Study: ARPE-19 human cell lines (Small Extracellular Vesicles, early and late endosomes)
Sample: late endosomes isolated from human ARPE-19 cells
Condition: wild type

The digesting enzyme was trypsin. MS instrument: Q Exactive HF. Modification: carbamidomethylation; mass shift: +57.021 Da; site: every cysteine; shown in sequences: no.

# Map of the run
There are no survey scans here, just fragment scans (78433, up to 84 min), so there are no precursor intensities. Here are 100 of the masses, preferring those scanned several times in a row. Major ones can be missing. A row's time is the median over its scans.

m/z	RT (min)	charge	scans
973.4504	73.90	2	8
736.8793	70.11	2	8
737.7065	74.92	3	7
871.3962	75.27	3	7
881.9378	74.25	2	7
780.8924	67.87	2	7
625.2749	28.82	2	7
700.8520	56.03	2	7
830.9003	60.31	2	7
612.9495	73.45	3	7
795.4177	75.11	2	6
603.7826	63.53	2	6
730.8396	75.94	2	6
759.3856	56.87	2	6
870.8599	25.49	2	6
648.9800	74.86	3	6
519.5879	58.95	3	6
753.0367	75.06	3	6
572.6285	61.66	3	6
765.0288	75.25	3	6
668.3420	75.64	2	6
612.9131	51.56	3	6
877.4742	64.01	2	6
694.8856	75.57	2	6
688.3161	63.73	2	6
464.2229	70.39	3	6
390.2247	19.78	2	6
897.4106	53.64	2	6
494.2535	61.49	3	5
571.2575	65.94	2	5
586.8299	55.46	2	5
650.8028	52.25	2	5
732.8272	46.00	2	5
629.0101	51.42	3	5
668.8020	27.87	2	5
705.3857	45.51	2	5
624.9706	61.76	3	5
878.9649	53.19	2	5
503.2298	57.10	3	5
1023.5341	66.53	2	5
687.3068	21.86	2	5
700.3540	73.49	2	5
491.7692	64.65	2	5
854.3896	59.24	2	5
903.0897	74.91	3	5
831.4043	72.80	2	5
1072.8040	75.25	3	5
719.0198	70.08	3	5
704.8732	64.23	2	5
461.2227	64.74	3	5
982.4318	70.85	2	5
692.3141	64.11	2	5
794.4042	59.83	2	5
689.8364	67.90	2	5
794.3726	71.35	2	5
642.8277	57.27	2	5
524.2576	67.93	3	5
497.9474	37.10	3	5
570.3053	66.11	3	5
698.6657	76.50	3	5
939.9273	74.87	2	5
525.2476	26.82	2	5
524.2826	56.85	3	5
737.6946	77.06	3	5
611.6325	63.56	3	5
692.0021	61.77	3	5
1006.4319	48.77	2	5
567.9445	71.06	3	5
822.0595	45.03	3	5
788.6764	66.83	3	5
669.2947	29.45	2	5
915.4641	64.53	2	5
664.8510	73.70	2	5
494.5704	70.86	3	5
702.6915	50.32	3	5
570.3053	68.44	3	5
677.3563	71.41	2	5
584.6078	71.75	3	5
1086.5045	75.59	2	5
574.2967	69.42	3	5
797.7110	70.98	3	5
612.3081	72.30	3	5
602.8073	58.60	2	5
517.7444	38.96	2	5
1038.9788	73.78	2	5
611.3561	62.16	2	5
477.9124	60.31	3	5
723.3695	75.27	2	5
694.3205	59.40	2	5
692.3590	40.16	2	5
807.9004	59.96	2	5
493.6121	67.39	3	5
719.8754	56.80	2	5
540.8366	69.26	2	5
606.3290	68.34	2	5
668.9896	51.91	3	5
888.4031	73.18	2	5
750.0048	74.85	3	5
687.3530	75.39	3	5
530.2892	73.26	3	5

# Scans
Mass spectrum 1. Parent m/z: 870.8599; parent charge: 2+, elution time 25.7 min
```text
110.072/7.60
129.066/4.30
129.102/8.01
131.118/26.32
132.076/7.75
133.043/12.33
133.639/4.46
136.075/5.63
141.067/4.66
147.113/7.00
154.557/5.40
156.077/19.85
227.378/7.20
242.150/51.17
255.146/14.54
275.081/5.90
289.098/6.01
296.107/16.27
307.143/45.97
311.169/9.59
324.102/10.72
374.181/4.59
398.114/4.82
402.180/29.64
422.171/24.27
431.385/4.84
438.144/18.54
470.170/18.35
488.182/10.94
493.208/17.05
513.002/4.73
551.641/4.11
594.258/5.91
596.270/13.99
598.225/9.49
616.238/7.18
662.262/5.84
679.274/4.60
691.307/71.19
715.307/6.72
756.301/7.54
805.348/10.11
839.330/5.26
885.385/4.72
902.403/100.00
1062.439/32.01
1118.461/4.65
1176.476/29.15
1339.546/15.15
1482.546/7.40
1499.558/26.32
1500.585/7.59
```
Rank 1: LQCYNCPNPTADCK
Assignment confidence: very high
Assigned peaks: [(147.113, "y1"), (307.143, "y2"), (422.171, "y3"), (493.208, "y4"), (594.258, "y5"), (691.307, "y6"), (805.348, "y7"), (902.403, "y8"), (1062.439, "y9"), (1176.476, "y10"), (1339.546, "y11"), (1499.558, "y12"), (242.150, "b2"), (402.180, "b3"), (839.330, "b6"), (129.102, "y1-H2O"), (885.385, "y8-NH3"), (1482.546, "y12-NH3"), (662.262, "b5-NH3"), (374.181, "a3"), (275.081, "int. NC"), (289.098, "int. QC"), (296.107, "int. CY-CO"), (324.102, "int. CY"), (438.144, "int. CYN"), (596.270, "int. PNPTAD"), (133.043, "imm. C(cam)"), (136.075, "imm. Y")]

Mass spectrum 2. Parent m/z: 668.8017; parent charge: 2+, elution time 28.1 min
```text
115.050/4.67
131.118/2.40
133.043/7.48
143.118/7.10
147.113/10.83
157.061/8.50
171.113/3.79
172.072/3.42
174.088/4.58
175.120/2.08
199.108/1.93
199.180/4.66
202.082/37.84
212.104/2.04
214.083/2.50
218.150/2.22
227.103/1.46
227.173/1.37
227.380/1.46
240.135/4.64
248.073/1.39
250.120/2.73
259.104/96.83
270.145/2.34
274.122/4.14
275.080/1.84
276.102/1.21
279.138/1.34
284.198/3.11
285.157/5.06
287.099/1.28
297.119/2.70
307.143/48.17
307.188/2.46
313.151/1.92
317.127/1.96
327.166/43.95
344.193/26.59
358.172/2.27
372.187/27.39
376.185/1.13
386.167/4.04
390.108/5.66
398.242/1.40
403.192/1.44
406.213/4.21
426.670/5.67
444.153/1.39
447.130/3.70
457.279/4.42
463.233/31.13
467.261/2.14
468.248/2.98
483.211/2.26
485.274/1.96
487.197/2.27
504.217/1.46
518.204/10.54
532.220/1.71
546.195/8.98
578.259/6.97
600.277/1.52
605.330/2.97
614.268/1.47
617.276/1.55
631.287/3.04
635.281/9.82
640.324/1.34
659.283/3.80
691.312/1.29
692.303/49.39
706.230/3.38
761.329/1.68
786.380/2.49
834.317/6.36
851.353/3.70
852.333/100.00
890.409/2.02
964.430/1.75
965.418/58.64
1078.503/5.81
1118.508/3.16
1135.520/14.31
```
Rank 1: SNGLICGGN[+0.9840]GVCK
Assignment confidence: very high
Assigned peaks: [(147.113, "y1"), (307.143, "y2"), (406.213, "y3"), (463.233, "y4"), (578.259, "y5"), (635.281, "y6"), (692.303, "y7"), (852.333, "y8"), (426.670, "y8^2"), (965.418, "y9"), (483.211, "y9^2"), (1078.503, "y10"), (1135.520, "y11"), (202.082, "b2"), (259.104, "b3"), (372.187, "b4"), (485.274, "b5"), (467.261, "b5-H2O"), (468.248, "b5-NH3"), (174.088, "a2"), (344.193, "a4"), (457.279, "a5"), (115.050, "int. GG"), (143.118, "int. GL-CO"), (171.113, "int. GL"), (172.072, "int. NG"), (199.180, "int. LI-CO"), (227.173, "int. LI"), (274.122, "int. IC"), (275.080, "int. CGG"), (284.198, "int. GLI"), (285.157, "int. NGL"), (287.099, "int. GGN[+0.9840]G"), (317.127, "int. GVC"), (390.108, "int. CGGN[+0.9840]"), (398.242, "int. NGLI"), (133.043, "imm. C(cam)")]

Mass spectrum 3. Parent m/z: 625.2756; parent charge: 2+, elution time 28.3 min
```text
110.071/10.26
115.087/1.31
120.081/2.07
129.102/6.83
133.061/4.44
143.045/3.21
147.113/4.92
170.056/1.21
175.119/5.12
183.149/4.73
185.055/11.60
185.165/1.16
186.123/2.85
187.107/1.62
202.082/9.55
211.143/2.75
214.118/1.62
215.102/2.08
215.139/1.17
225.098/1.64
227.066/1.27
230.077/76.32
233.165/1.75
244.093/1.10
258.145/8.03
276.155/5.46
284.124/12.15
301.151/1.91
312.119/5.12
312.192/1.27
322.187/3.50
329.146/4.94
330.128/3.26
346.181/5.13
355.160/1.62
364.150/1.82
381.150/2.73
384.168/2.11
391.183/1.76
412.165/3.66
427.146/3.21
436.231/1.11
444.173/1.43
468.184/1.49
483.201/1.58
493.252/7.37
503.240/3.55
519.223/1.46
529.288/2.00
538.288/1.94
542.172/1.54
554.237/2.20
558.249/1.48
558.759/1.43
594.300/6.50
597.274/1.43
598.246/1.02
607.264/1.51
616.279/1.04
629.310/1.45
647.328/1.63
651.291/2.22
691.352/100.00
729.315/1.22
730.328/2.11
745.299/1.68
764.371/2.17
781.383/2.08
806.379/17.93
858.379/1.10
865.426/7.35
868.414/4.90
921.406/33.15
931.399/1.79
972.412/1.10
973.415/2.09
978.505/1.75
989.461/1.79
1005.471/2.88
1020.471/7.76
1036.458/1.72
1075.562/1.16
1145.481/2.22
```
Rank 1: DNVDDPTGNFR
Assignment confidence: very high
Assigned peaks: [(175.119, "y1"), (322.187, "y2"), (436.231, "y3"), (493.252, "y4"), (594.300, "y5"), (691.352, "y6"), (346.181, "y6^2"), (806.379, "y7"), (921.406, "y8"), (1020.471, "y9"), (230.077, "b2"), (329.146, "b3"), (444.173, "b4"), (558.759, "y10-H2O^2"), (312.119, "b3-NH3"), (427.146, "b4-NH3"), (542.172, "b5-NH3"), (202.082, "a2"), (301.151, "a3"), (186.123, "int. NV-CO"), (187.107, "int. VD-CO"), (214.118, "int. NV"), (215.102, "int. VD"), (330.128, "int. VDD"), (120.081, "imm. F")]

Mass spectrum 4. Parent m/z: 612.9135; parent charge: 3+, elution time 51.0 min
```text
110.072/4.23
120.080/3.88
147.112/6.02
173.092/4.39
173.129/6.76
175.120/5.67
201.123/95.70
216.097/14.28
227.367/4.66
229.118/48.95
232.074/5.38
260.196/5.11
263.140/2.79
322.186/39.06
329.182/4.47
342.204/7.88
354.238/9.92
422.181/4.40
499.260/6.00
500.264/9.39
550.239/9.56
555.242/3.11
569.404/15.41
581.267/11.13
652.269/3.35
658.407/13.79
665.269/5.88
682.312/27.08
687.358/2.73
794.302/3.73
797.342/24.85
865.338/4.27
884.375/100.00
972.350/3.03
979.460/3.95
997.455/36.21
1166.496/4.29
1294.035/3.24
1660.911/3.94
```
Rank 1: ACACAHGMLAEDGASCR
Assignment confidence: high
Assigned peaks: [(175.120, "y1"), (422.181, "y3"), (550.239, "y5"), (665.269, "y6"), (794.302, "y7"), (865.338, "y8"), (555.242, "y10^2"), (1166.496, "y11"), (652.269, "y12^2"), (232.074, "b2"), (110.072, "imm. H")]
Further peaks fit a co-eluting peptide: DIISDTSGDFR [z=2] - b2 229.118, y2 322.186, b3 342.204, y5 581.267, y6 682.312, y7 797.342, y8 884.375, y9 997.455

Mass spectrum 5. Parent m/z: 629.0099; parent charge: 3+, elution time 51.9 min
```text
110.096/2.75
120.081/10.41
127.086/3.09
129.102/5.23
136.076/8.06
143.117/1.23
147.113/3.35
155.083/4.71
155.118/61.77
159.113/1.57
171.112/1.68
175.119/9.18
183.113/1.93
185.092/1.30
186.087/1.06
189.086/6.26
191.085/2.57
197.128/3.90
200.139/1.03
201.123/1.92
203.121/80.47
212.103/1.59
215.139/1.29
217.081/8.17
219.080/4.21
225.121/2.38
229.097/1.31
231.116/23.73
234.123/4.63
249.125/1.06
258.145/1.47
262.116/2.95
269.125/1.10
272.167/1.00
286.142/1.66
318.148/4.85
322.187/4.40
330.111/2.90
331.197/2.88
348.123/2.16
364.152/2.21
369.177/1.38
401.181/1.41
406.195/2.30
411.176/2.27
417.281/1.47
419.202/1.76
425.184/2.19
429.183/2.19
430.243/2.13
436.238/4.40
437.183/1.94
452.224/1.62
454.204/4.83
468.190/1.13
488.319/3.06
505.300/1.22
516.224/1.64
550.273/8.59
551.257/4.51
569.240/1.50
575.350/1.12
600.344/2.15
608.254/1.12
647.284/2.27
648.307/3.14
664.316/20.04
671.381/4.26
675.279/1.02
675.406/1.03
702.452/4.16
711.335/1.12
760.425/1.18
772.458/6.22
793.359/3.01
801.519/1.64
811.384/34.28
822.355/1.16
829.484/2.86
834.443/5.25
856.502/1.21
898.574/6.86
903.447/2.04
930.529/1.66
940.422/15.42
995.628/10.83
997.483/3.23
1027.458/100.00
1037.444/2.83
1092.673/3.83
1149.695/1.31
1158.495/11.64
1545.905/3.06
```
Rank 1: [-17.0265]-QLDPGGGQGPPPVTLAAAKK
Assignment confidence: high
Assigned peaks: [(147.113, "y1"), (417.281, "y4"), (488.319, "y5"), (702.452, "y7"), (801.519, "y8"), (898.574, "y9"), (995.628, "y10"), (1092.673, "y11"), (1149.695, "y12"), (575.350, "y12^2"), (225.121, "b2"), (793.359, "b9"), (129.102, "y1-H2O"), (197.128, "a2")]
Further peaks fit a co-eluting peptide: NFYYAAVPSAR [z=2] - y1 175.119, b2 262.116, b3 425.184, y4 430.243, y6 600.344, y7 671.381, y8 834.443

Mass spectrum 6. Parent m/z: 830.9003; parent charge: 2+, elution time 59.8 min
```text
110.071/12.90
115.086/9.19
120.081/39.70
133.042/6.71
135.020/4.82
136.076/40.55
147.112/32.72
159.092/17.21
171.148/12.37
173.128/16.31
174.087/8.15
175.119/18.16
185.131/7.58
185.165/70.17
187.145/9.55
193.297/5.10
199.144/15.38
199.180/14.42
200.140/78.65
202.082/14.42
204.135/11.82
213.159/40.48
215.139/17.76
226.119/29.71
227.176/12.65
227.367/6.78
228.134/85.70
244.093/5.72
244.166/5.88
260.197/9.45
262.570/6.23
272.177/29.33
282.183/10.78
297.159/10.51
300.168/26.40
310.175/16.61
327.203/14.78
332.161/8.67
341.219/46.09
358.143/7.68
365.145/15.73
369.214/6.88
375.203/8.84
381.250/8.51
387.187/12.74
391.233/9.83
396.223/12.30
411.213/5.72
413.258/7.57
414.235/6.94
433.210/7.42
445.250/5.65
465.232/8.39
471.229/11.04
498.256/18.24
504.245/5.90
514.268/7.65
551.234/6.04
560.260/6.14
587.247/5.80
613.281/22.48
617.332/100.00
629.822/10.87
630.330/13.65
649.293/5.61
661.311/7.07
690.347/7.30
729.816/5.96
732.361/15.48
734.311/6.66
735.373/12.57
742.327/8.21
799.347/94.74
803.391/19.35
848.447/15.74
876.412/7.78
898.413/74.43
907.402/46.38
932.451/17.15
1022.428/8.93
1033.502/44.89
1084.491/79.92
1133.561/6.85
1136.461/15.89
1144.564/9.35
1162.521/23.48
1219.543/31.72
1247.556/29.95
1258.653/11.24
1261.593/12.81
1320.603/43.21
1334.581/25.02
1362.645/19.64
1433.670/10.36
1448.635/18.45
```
Rank 1: VLNSYWVGEDSTYK
Assignment confidence: very high
Assigned peaks: [(147.112, "y1"), (310.175, "y2"), (498.256, "y4"), (613.281, "y5"), (742.327, "y6"), (799.347, "y7"), (898.413, "y8"), (1084.491, "y9"), (1247.556, "y10"), (1334.581, "y11"), (1448.635, "y12"), (213.159, "b2"), (327.203, "b3"), (414.235, "b4"), (396.223, "b4-H2O"), (185.165, "a2"), (365.145, "int. NSY"), (136.076, "imm. Y"), (159.092, "imm. W")]

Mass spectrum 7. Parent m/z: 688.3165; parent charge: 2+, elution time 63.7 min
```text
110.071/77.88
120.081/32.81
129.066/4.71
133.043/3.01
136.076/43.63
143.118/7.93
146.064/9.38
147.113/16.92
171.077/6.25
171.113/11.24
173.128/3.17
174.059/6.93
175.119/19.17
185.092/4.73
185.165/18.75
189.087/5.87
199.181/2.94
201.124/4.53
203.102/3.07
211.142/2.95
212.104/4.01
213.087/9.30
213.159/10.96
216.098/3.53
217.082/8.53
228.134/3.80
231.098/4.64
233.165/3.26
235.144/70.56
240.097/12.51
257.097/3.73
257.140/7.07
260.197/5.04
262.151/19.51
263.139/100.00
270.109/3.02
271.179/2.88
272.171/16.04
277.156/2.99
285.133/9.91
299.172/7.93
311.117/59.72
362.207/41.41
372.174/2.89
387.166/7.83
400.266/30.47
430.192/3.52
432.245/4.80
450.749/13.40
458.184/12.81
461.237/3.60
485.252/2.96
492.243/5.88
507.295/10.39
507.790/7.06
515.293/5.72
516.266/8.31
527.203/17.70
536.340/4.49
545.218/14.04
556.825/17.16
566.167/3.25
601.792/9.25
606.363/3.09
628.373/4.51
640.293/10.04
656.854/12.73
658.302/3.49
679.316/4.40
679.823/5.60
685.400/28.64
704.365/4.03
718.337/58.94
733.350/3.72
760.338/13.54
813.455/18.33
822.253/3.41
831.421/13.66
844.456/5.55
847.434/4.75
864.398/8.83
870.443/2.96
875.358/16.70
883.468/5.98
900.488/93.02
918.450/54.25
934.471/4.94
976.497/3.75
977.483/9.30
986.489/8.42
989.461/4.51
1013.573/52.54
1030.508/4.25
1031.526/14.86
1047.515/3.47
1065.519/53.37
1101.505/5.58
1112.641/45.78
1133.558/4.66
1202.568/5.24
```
Rank 1: [+42.0106]-MHFSIPETESR
Assignment confidence: very high
Assigned peaks: [(175.119, "y1"), (262.151, "y2"), (492.243, "y4"), (718.337, "y6"), (831.421, "y7"), (918.450, "y8"), (1065.519, "y9"), (601.792, "y10^2"), (174.059, "b1"), (311.117, "b2"), (458.184, "b3"), (545.218, "b4"), (658.302, "b5"), (1047.515, "y9-H2O"), (527.203, "b4-H2O"), (640.293, "b5-H2O"), (146.064, "a1"), (430.192, "a3"), (679.316, "parent-H2O^2"), (485.252, "int. HFSI"), (110.071, "imm. H"), (120.081, "imm. F"), (679.823, "parent-H2O^2+i")]
Further peaks fit a co-eluting peptide: YVVISQGLDKPR [z=2] - b2 263.139, y2 272.171, b3 362.207, y3 400.266, y4 515.293, y6 685.400, y7 813.455, y8 900.488, y9 1013.573, y10 1112.641

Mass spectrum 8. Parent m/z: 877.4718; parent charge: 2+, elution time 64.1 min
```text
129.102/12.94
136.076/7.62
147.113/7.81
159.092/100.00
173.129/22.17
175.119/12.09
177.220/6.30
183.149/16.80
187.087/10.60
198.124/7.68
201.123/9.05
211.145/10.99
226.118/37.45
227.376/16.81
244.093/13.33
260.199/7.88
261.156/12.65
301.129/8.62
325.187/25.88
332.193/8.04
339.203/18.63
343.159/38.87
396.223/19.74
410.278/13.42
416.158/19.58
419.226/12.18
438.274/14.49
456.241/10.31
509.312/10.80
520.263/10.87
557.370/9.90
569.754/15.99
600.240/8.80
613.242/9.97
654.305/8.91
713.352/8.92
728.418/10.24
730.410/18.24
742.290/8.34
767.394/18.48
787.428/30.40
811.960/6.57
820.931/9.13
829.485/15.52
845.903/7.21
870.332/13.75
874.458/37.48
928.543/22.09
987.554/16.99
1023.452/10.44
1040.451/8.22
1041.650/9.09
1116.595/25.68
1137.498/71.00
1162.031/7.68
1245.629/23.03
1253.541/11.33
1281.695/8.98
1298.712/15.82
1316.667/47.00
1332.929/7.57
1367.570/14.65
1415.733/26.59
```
Rank 1: LPQVAEEISGPLTSANK
Assignment confidence: very high
Assigned peaks: [(147.113, "y1"), (261.156, "y2"), (332.193, "y3"), (419.226, "y4"), (520.263, "y5"), (730.410, "y7"), (787.428, "y8"), (874.458, "y9"), (987.554, "y10"), (1116.595, "y11"), (1245.629, "y12"), (1316.667, "y13"), (1415.733, "y14"), (820.931, "y16^2"), (211.145, "b2"), (339.203, "b3"), (438.274, "b4"), (509.312, "b5"), (767.394, "b7"), (129.102, "y1-H2O"), (183.149, "a2"), (410.278, "a4"), (325.187, "int. PQV"), (396.223, "int. PQVA")]

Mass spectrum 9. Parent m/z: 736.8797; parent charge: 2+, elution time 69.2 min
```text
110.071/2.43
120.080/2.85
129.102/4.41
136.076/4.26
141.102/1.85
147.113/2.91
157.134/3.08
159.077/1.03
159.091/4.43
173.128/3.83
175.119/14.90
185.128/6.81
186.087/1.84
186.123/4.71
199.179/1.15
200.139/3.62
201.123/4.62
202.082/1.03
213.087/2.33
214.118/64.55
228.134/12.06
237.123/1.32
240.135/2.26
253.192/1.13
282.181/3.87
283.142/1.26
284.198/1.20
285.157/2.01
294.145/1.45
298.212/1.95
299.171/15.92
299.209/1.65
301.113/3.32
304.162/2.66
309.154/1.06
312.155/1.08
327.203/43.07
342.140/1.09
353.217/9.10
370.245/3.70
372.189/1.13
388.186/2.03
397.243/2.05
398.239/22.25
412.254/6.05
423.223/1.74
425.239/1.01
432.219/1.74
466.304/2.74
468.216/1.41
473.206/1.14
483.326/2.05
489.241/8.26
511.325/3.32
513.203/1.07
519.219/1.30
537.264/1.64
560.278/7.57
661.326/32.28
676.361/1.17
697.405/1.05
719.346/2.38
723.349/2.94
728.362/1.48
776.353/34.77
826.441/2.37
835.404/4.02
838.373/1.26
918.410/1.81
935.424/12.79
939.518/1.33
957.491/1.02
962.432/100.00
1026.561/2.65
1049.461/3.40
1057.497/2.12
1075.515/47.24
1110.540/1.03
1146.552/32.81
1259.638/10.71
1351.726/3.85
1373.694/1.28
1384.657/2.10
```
Rank 1: VNLAIWDTAGQER
Assignment confidence: very high
Assigned peaks: [(175.119, "y1"), (304.162, "y2"), (432.219, "y3"), (489.241, "y4"), (560.278, "y5"), (661.326, "y6"), (776.353, "y7"), (962.432, "y8"), (1075.515, "y9"), (1146.552, "y10"), (1259.638, "y11"), (214.118, "b2"), (327.203, "b3"), (398.239, "b4"), (511.325, "b5"), (697.405, "b6"), (473.206, "y8-NH3^2"), (1057.497, "y9-H2O"), (186.123, "a2"), (299.209, "a3"), (370.245, "a4"), (483.326, "a5"), (728.362, "parent-NH3^2"), (157.134, "int. LA-CO"), (185.128, "int. LA"), (186.087, "int. GQ"), (200.139, "int. NL-CO"), (228.134, "int. NL"), (298.212, "int. LAI"), (299.171, "int. NLA"), (412.254, "int. NLAI"), (159.091, "imm. W")]

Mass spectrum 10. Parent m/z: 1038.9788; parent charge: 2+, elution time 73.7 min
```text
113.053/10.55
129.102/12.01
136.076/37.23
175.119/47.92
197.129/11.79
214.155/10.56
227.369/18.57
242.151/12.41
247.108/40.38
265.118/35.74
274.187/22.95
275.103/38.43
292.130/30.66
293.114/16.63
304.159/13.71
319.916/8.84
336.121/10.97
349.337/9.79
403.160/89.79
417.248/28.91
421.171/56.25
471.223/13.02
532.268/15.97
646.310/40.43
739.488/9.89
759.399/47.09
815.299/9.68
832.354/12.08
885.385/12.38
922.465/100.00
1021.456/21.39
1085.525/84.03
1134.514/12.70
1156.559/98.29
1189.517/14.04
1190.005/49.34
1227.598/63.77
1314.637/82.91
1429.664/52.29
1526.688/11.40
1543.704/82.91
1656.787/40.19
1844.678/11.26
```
Rank 1: EYQLNDSAAYYLNDLER
Assignment confidence: very high
Assigned peaks: [(175.119, "y1"), (304.159, "y2"), (417.248, "y3"), (532.268, "y4"), (646.310, "y5"), (759.399, "y6"), (922.465, "y7"), (1085.525, "y8"), (1156.559, "y9"), (1227.598, "y10"), (1314.637, "y11"), (1429.664, "y12"), (1543.704, "y13"), (1656.787, "y14"), (293.114, "b2"), (421.171, "b3"), (1526.688, "y13-NH3"), (275.103, "b2-H2O"), (403.160, "b3-H2O"), (832.354, "b7-H2O"), (265.118, "a2"), (214.155, "int. QL-CO"), (242.151, "int. QL"), (292.130, "int. YQ"), (471.223, "int. QLND"), (136.076, "imm. Y")]

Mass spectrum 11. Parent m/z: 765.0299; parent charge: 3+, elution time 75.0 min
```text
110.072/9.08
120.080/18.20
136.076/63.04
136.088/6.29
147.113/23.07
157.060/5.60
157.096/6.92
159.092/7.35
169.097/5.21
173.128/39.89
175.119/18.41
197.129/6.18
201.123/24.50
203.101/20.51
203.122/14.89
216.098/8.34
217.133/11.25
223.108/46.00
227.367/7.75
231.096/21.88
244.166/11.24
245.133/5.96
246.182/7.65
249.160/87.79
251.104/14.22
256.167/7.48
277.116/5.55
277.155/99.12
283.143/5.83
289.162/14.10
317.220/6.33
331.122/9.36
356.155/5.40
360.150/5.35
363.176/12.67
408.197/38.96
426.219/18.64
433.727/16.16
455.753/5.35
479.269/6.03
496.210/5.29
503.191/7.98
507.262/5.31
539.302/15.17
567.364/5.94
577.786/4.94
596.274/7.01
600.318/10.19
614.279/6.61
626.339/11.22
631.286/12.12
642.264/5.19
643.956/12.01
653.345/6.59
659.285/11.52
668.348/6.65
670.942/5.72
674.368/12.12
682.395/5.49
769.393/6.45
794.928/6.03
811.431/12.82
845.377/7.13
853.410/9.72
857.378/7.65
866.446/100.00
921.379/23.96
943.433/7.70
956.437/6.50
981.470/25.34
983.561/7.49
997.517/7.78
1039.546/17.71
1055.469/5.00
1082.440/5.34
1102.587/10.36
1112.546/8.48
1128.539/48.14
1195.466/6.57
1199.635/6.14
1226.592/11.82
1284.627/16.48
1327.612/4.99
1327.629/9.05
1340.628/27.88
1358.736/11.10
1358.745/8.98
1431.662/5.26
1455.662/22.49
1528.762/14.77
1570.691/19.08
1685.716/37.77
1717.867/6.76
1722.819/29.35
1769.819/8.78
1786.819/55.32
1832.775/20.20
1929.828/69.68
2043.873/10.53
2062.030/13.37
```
Rank 1: YIMVPSGNM[+15.9949]GVFDPTEIHNR
Assignment confidence: very high
Assigned peaks: [(175.119, "y1"), (289.162, "y2"), (426.219, "y3"), (539.302, "y4"), (668.348, "y5"), (769.393, "y6"), (866.446, "y7"), (433.727, "y7^2"), (981.470, "y8"), (1128.539, "y9"), (1284.627, "y11"), (1431.662, "y12"), (845.377, "y15^2"), (1786.819, "y16"), (943.433, "y17^2"), (277.155, "b2"), (408.197, "b3"), (507.262, "b4"), (1722.819, "y16-CH4SO"), (249.160, "a2"), (479.269, "a4"), (157.096, "int. GV"), (197.129, "int. VP"), (203.101, "int. TE-CO"), (231.096, "int. TE"), (245.133, "int. IM"), (356.155, "int. PSGN"), (503.191, "int. PSGNM[+15.9949]"), (110.072, "imm. H"), (120.080, "imm. F"), (136.076, "imm. Y")]
Further peaks fit a co-eluting peptide: SYNPFDDDGEDEGARPAPWR [z=3] - b2 251.104, y5 626.339, y9 1039.546, y12 1340.628, y13 1455.662, y14 1570.691, y15 1685.716, y16 1832.775, y17 1929.828, y18 2043.873

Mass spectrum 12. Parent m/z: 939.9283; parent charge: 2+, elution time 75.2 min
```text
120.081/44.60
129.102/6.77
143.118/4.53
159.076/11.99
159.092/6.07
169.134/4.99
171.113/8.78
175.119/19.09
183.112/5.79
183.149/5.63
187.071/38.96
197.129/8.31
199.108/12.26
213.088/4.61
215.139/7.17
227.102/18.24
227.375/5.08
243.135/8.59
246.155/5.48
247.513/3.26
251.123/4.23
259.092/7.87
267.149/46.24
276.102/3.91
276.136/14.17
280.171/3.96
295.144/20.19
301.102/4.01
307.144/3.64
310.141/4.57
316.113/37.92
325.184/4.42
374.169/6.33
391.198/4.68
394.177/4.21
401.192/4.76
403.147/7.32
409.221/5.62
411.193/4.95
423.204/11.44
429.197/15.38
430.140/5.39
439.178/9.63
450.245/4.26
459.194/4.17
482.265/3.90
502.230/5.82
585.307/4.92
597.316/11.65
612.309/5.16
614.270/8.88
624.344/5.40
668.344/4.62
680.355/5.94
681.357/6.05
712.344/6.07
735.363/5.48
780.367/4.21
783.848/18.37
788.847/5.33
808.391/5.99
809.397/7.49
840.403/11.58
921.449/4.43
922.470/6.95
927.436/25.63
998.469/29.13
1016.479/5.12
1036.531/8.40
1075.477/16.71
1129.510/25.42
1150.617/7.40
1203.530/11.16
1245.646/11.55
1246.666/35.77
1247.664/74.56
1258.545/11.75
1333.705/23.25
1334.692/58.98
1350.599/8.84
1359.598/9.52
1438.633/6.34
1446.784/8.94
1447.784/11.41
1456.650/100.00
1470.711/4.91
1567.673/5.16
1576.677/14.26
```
Rank 1: FFQPTEMASQDFFQR
Assignment confidence: very high
Assigned peaks: [(175.119, "y1"), (450.245, "y3"), (597.316, "y4"), (712.344, "y5"), (840.403, "y6"), (927.436, "y7"), (998.469, "y8"), (1129.510, "y9"), (1258.545, "y10"), (1359.598, "y11"), (1456.650, "y12"), (295.144, "b2"), (423.204, "b3"), (1576.677, "b13"), (1438.633, "y12-H2O"), (1567.673, "y13-NH3"), (783.848, "y13-H2O^2"), (267.149, "a2"), (459.194, "int. PTEM"), (120.081, "imm. F")]

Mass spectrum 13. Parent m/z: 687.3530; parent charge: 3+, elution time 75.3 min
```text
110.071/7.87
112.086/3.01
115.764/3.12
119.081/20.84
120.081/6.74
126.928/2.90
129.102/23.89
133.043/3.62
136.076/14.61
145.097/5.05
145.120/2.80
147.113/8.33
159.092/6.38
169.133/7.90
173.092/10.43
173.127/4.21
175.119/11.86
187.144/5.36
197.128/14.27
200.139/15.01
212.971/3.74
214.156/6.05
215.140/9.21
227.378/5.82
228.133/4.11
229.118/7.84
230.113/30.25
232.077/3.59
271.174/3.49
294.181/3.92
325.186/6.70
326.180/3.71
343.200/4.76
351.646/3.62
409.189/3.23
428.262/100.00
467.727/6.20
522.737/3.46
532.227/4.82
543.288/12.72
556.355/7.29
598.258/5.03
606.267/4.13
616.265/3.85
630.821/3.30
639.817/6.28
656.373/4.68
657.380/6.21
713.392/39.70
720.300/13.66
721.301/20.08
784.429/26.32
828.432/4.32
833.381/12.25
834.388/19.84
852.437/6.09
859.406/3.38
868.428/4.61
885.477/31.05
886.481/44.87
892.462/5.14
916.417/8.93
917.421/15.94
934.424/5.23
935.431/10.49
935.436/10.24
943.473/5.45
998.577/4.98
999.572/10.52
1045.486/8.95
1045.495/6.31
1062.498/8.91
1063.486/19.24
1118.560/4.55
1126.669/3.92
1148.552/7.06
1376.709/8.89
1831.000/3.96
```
Rank 1: KACGDSTLTQITAGLDPVGR
Assignment confidence: very high
Assigned peaks: [(175.119, "y1"), (428.262, "y4"), (543.288, "y5"), (656.373, "y6"), (713.392, "y7"), (784.429, "y8"), (885.477, "y9"), (998.577, "y10"), (200.139, "b2"), (532.227, "b5"), (720.300, "b7"), (833.381, "b8"), (934.424, "b9"), (1062.498, "b10"), (943.473, "b19^2"), (351.646, "b7-H2O^2"), (916.417, "b9-H2O"), (522.737, "b10-H2O^2"), (145.097, "int. TA-CO"), (169.133, "int. PV-CO"), (173.092, "int. TA"), (187.144, "int. TL-CO"), (197.128, "int. PV"), (215.140, "int. TL"), (229.118, "int. LD"), (230.113, "int. TQ"), (232.077, "int. AC"), (325.186, "int. LTQ-H2O"), (343.200, "int. LTQ"), (112.086, "imm. R-NH3"), (133.043, "imm. C(cam)")]

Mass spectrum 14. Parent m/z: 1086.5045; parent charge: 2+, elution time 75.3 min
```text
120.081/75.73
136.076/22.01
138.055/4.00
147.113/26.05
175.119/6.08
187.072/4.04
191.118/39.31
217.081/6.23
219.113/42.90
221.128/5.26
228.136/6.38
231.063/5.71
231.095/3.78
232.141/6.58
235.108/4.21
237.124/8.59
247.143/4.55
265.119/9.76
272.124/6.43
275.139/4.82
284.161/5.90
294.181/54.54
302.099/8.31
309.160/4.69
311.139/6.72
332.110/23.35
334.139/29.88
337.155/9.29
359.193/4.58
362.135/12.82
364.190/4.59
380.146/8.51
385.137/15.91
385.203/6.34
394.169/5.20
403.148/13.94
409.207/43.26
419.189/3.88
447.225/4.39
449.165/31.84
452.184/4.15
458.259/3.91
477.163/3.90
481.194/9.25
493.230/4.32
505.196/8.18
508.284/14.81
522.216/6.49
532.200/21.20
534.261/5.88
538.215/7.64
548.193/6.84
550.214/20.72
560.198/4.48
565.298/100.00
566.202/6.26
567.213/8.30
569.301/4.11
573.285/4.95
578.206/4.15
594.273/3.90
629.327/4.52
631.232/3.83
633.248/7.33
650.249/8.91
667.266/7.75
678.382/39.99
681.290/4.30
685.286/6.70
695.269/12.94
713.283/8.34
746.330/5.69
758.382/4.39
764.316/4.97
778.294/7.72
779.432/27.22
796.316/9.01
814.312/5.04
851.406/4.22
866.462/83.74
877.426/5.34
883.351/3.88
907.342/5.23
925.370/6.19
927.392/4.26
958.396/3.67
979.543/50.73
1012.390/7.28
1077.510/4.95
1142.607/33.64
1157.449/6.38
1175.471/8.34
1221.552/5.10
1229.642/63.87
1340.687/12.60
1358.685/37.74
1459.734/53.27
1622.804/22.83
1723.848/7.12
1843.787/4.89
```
Rank 1: FADDTYTESYISTIGVDFK
Assignment confidence: very high
Assigned peaks: [(147.113, "y1"), (294.181, "y2"), (409.207, "y3"), (565.298, "y5"), (678.382, "y6"), (779.432, "y7"), (866.462, "y8"), (979.543, "y9"), (1142.607, "y10"), (1229.642, "y11"), (1358.685, "y12"), (1459.734, "y13"), (1622.804, "y14"), (1723.848, "y15"), (219.113, "b2"), (334.139, "b3"), (449.165, "b4"), (550.214, "b5"), (713.283, "b6"), (1340.687, "y12-H2O"), (532.200, "b5-H2O"), (695.269, "b6-H2O"), (796.316, "b7-H2O"), (1012.390, "b9-H2O"), (191.118, "a2"), (522.216, "a5"), (685.286, "a6"), (1077.510, "parent-H2O^2"), (187.072, "int. AD"), (217.081, "int. DT"), (231.063, "int. DD"), (237.124, "int. TY-CO"), (265.119, "int. TY"), (272.124, "int. GVD"), (302.099, "int. ADD"), (332.110, "int. DDT"), (359.193, "int. STIG"), (362.135, "int. DTY-H2O"), (364.190, "int. SYI"), (380.146, "int. DTY"), (403.148, "int. ADDT"), (481.194, "int. DTYT"), (493.230, "int. ESYI"), (120.081, "imm. F"), (136.076, "imm. Y")]

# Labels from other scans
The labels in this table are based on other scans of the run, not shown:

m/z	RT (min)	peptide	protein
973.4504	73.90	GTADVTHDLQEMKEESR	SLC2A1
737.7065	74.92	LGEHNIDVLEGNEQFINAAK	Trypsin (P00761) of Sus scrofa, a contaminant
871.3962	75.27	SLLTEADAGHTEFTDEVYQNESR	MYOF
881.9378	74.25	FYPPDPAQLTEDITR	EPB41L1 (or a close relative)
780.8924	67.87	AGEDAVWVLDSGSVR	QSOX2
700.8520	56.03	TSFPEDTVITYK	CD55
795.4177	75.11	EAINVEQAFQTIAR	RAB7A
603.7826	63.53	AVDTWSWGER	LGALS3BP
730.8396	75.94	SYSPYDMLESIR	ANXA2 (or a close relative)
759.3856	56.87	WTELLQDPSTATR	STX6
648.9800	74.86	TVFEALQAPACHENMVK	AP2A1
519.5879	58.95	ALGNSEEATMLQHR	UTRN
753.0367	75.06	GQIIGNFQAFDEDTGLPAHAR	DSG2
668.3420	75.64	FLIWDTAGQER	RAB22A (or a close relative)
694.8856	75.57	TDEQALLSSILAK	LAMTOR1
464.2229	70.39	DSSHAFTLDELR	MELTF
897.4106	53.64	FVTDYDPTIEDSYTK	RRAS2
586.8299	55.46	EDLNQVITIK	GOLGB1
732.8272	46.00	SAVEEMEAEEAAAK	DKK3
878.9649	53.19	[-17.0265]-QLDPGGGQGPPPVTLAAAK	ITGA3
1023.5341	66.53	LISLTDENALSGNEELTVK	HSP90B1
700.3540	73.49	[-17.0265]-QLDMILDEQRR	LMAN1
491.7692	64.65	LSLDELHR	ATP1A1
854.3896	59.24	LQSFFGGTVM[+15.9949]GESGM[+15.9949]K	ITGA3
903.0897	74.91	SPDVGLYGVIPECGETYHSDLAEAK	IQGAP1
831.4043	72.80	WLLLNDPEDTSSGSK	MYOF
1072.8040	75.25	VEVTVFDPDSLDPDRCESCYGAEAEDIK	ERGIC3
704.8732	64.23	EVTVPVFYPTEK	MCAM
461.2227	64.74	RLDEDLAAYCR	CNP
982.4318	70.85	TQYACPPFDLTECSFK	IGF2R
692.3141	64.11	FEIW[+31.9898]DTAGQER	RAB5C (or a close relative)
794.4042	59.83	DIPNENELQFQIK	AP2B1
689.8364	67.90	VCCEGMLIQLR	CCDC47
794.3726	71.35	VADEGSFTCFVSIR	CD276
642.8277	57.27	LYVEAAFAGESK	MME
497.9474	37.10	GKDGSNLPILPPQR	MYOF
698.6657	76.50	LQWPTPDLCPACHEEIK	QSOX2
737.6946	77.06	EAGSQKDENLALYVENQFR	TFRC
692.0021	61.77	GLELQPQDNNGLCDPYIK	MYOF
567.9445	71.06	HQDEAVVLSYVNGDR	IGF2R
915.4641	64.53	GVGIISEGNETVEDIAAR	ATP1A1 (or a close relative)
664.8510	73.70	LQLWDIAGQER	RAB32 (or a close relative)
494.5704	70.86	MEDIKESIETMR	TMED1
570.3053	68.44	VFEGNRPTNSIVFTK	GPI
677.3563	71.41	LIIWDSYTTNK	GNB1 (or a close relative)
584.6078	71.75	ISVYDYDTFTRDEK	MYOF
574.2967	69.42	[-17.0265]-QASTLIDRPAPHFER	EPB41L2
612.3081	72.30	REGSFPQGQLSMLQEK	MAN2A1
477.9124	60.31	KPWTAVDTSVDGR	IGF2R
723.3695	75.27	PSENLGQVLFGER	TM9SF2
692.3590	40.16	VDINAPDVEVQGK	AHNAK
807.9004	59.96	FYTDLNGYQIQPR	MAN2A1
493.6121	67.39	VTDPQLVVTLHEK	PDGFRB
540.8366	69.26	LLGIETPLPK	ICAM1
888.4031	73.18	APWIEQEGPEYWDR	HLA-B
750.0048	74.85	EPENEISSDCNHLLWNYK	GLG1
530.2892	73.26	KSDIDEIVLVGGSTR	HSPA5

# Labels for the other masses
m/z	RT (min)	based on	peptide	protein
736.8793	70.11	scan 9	VNLAIWDTAGQER	RAB21
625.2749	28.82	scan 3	DNVDDPTGNFR	LMAN2
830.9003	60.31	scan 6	VLNSYWVGEDSTYK	RPL15
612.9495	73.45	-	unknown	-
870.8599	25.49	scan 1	LQCYNCPNPTADCK	CD59
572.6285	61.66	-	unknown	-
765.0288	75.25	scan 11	YIMVPSGNM[+15.9949]GVFDPTEIHNR	CNIH4
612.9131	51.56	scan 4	ACACAHGMLAEDGASCR	LRP1
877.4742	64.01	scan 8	LPQVAEEISGPLTSANK	FLOT1
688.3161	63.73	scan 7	[+42.0106]-MHFSIPETESR	SNX17
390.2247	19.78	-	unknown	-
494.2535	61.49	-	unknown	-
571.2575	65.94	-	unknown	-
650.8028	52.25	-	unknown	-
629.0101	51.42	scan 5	[-17.0265]-QLDPGGGQGPPPVTLAAAKK	ITGA3
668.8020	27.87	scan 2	SNGLICGGN[+0.9840]GVCK	ITGB1
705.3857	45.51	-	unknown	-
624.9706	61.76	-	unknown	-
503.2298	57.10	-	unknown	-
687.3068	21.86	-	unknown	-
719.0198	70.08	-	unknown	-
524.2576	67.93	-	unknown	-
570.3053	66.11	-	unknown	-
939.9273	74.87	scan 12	FFQPTEMASQDFFQR	AP2A2
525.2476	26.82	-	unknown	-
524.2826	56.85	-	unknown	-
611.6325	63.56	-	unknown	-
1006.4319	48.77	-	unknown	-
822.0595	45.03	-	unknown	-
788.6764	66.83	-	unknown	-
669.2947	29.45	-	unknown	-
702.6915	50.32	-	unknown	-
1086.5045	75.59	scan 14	FADDTYTESYISTIGVDFK	RAB1A (or a close relative)
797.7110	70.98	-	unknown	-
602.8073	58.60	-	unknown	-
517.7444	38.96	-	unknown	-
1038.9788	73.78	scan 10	EYQLNDSAAYYLNDLER	GNAI2
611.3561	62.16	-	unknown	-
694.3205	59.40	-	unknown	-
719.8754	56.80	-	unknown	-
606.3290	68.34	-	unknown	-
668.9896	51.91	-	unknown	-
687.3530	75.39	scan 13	KACGDSTLTQITAGLDPVGR	GNB2

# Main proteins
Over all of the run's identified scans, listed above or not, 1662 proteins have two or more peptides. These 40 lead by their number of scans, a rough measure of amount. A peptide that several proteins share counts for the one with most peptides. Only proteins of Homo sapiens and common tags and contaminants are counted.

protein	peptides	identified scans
Myoferlin (MYOF, Q9NZM1)	120	367
Neuroblast differentiation-associated protein AHNAK (AHNAK, Q09666)	161	343
Prolow-density lipoprotein receptor-related protein 1 (LRP1, Q07954)	146	333
Annexin A2 (ANXA2, P07355)	56	234
Transferrin receptor protein 1 (TFRC, P02786)	53	197
DnaJ homolog subfamily C member 13 (DNAJC13, O75165)	90	193
Sodium/potassium-transporting ATPase subunit alpha-1 (ATP1A1, P05023)	55	186
Golgin subfamily B member 1 (GOLGB1, Q14789)	117	165
Integrin beta-1 (ITGB1, P05556)	47	162
Cation-independent mannose-6-phosphate receptor (IGF2R, P11717)	67	148
Prosaposin (PSAP, P07602)	41	134
Integrin alpha-3 (ITGA3, P26006)	42	124
Cathepsin D (CTSD, P07339)	20	124
Endoplasmin (HSP90B1, P14625)	46	123
Pyruvate kinase PKM (PKM, P14618)	43	118
Actin, cytoplasmic 2 (ACTG1, P63261)	37	116
Catenin delta-1 (CTNND1, O60716)	45	114
Myosin-9 (MYH9, P35579)	78	112
Serotransferrin (TF, Q29443, Bos taurus), a common contaminant	45	111
Golgi apparatus protein 1 (GLG1, Q92896)	52	107
Endoplasmic reticulum chaperone BiP (HSPA5, P11021)	42	107
Integrin alpha-V (ITGAV, P06756)	42	105
Carboxypeptidase D (CPD, O75976)	49	99
Plasma membrane calcium-transporting ATPase 4 (ATP2B4, P23634)	48	99
Nucleobindin-1 (NUCB1, Q02818)	31	98
Keratin, type II cytoskeletal 1 (KRT1, P04264), a common contaminant	31	98
Neutral alpha-glucosidase AB (GANAB, Q14697)	38	96
Alpha-actinin-4 (ACTN4, O43707)	47	94
V-type proton ATPase catalytic subunit A (ATP6V1A, P38606)	33	93
Ras-related protein Rab-1A (RAB1A, P62820)	26	92
Amino acid transporter heavy chain SLC3A2 (SLC3A2, P08195)	31	91
Utrophin (UTRN, P46939)	73	90
Catenin alpha-1 (CTNNA1, P35221)	43	88
EH domain-containing protein 1 (EHD1, Q9H4M9)	29	85
Epidermal growth factor receptor (EGFR, P00533)	49	83
Catenin beta-1 (CTNNB1, P35222)	35	82
Calnexin (CANX, P27824)	35	81
Calreticulin (CALR, P27797)	27	80
Basigin (BSG, P35613)	16	80
NPC intracellular cholesterol transporter 1 (NPC1, O15118)	25	79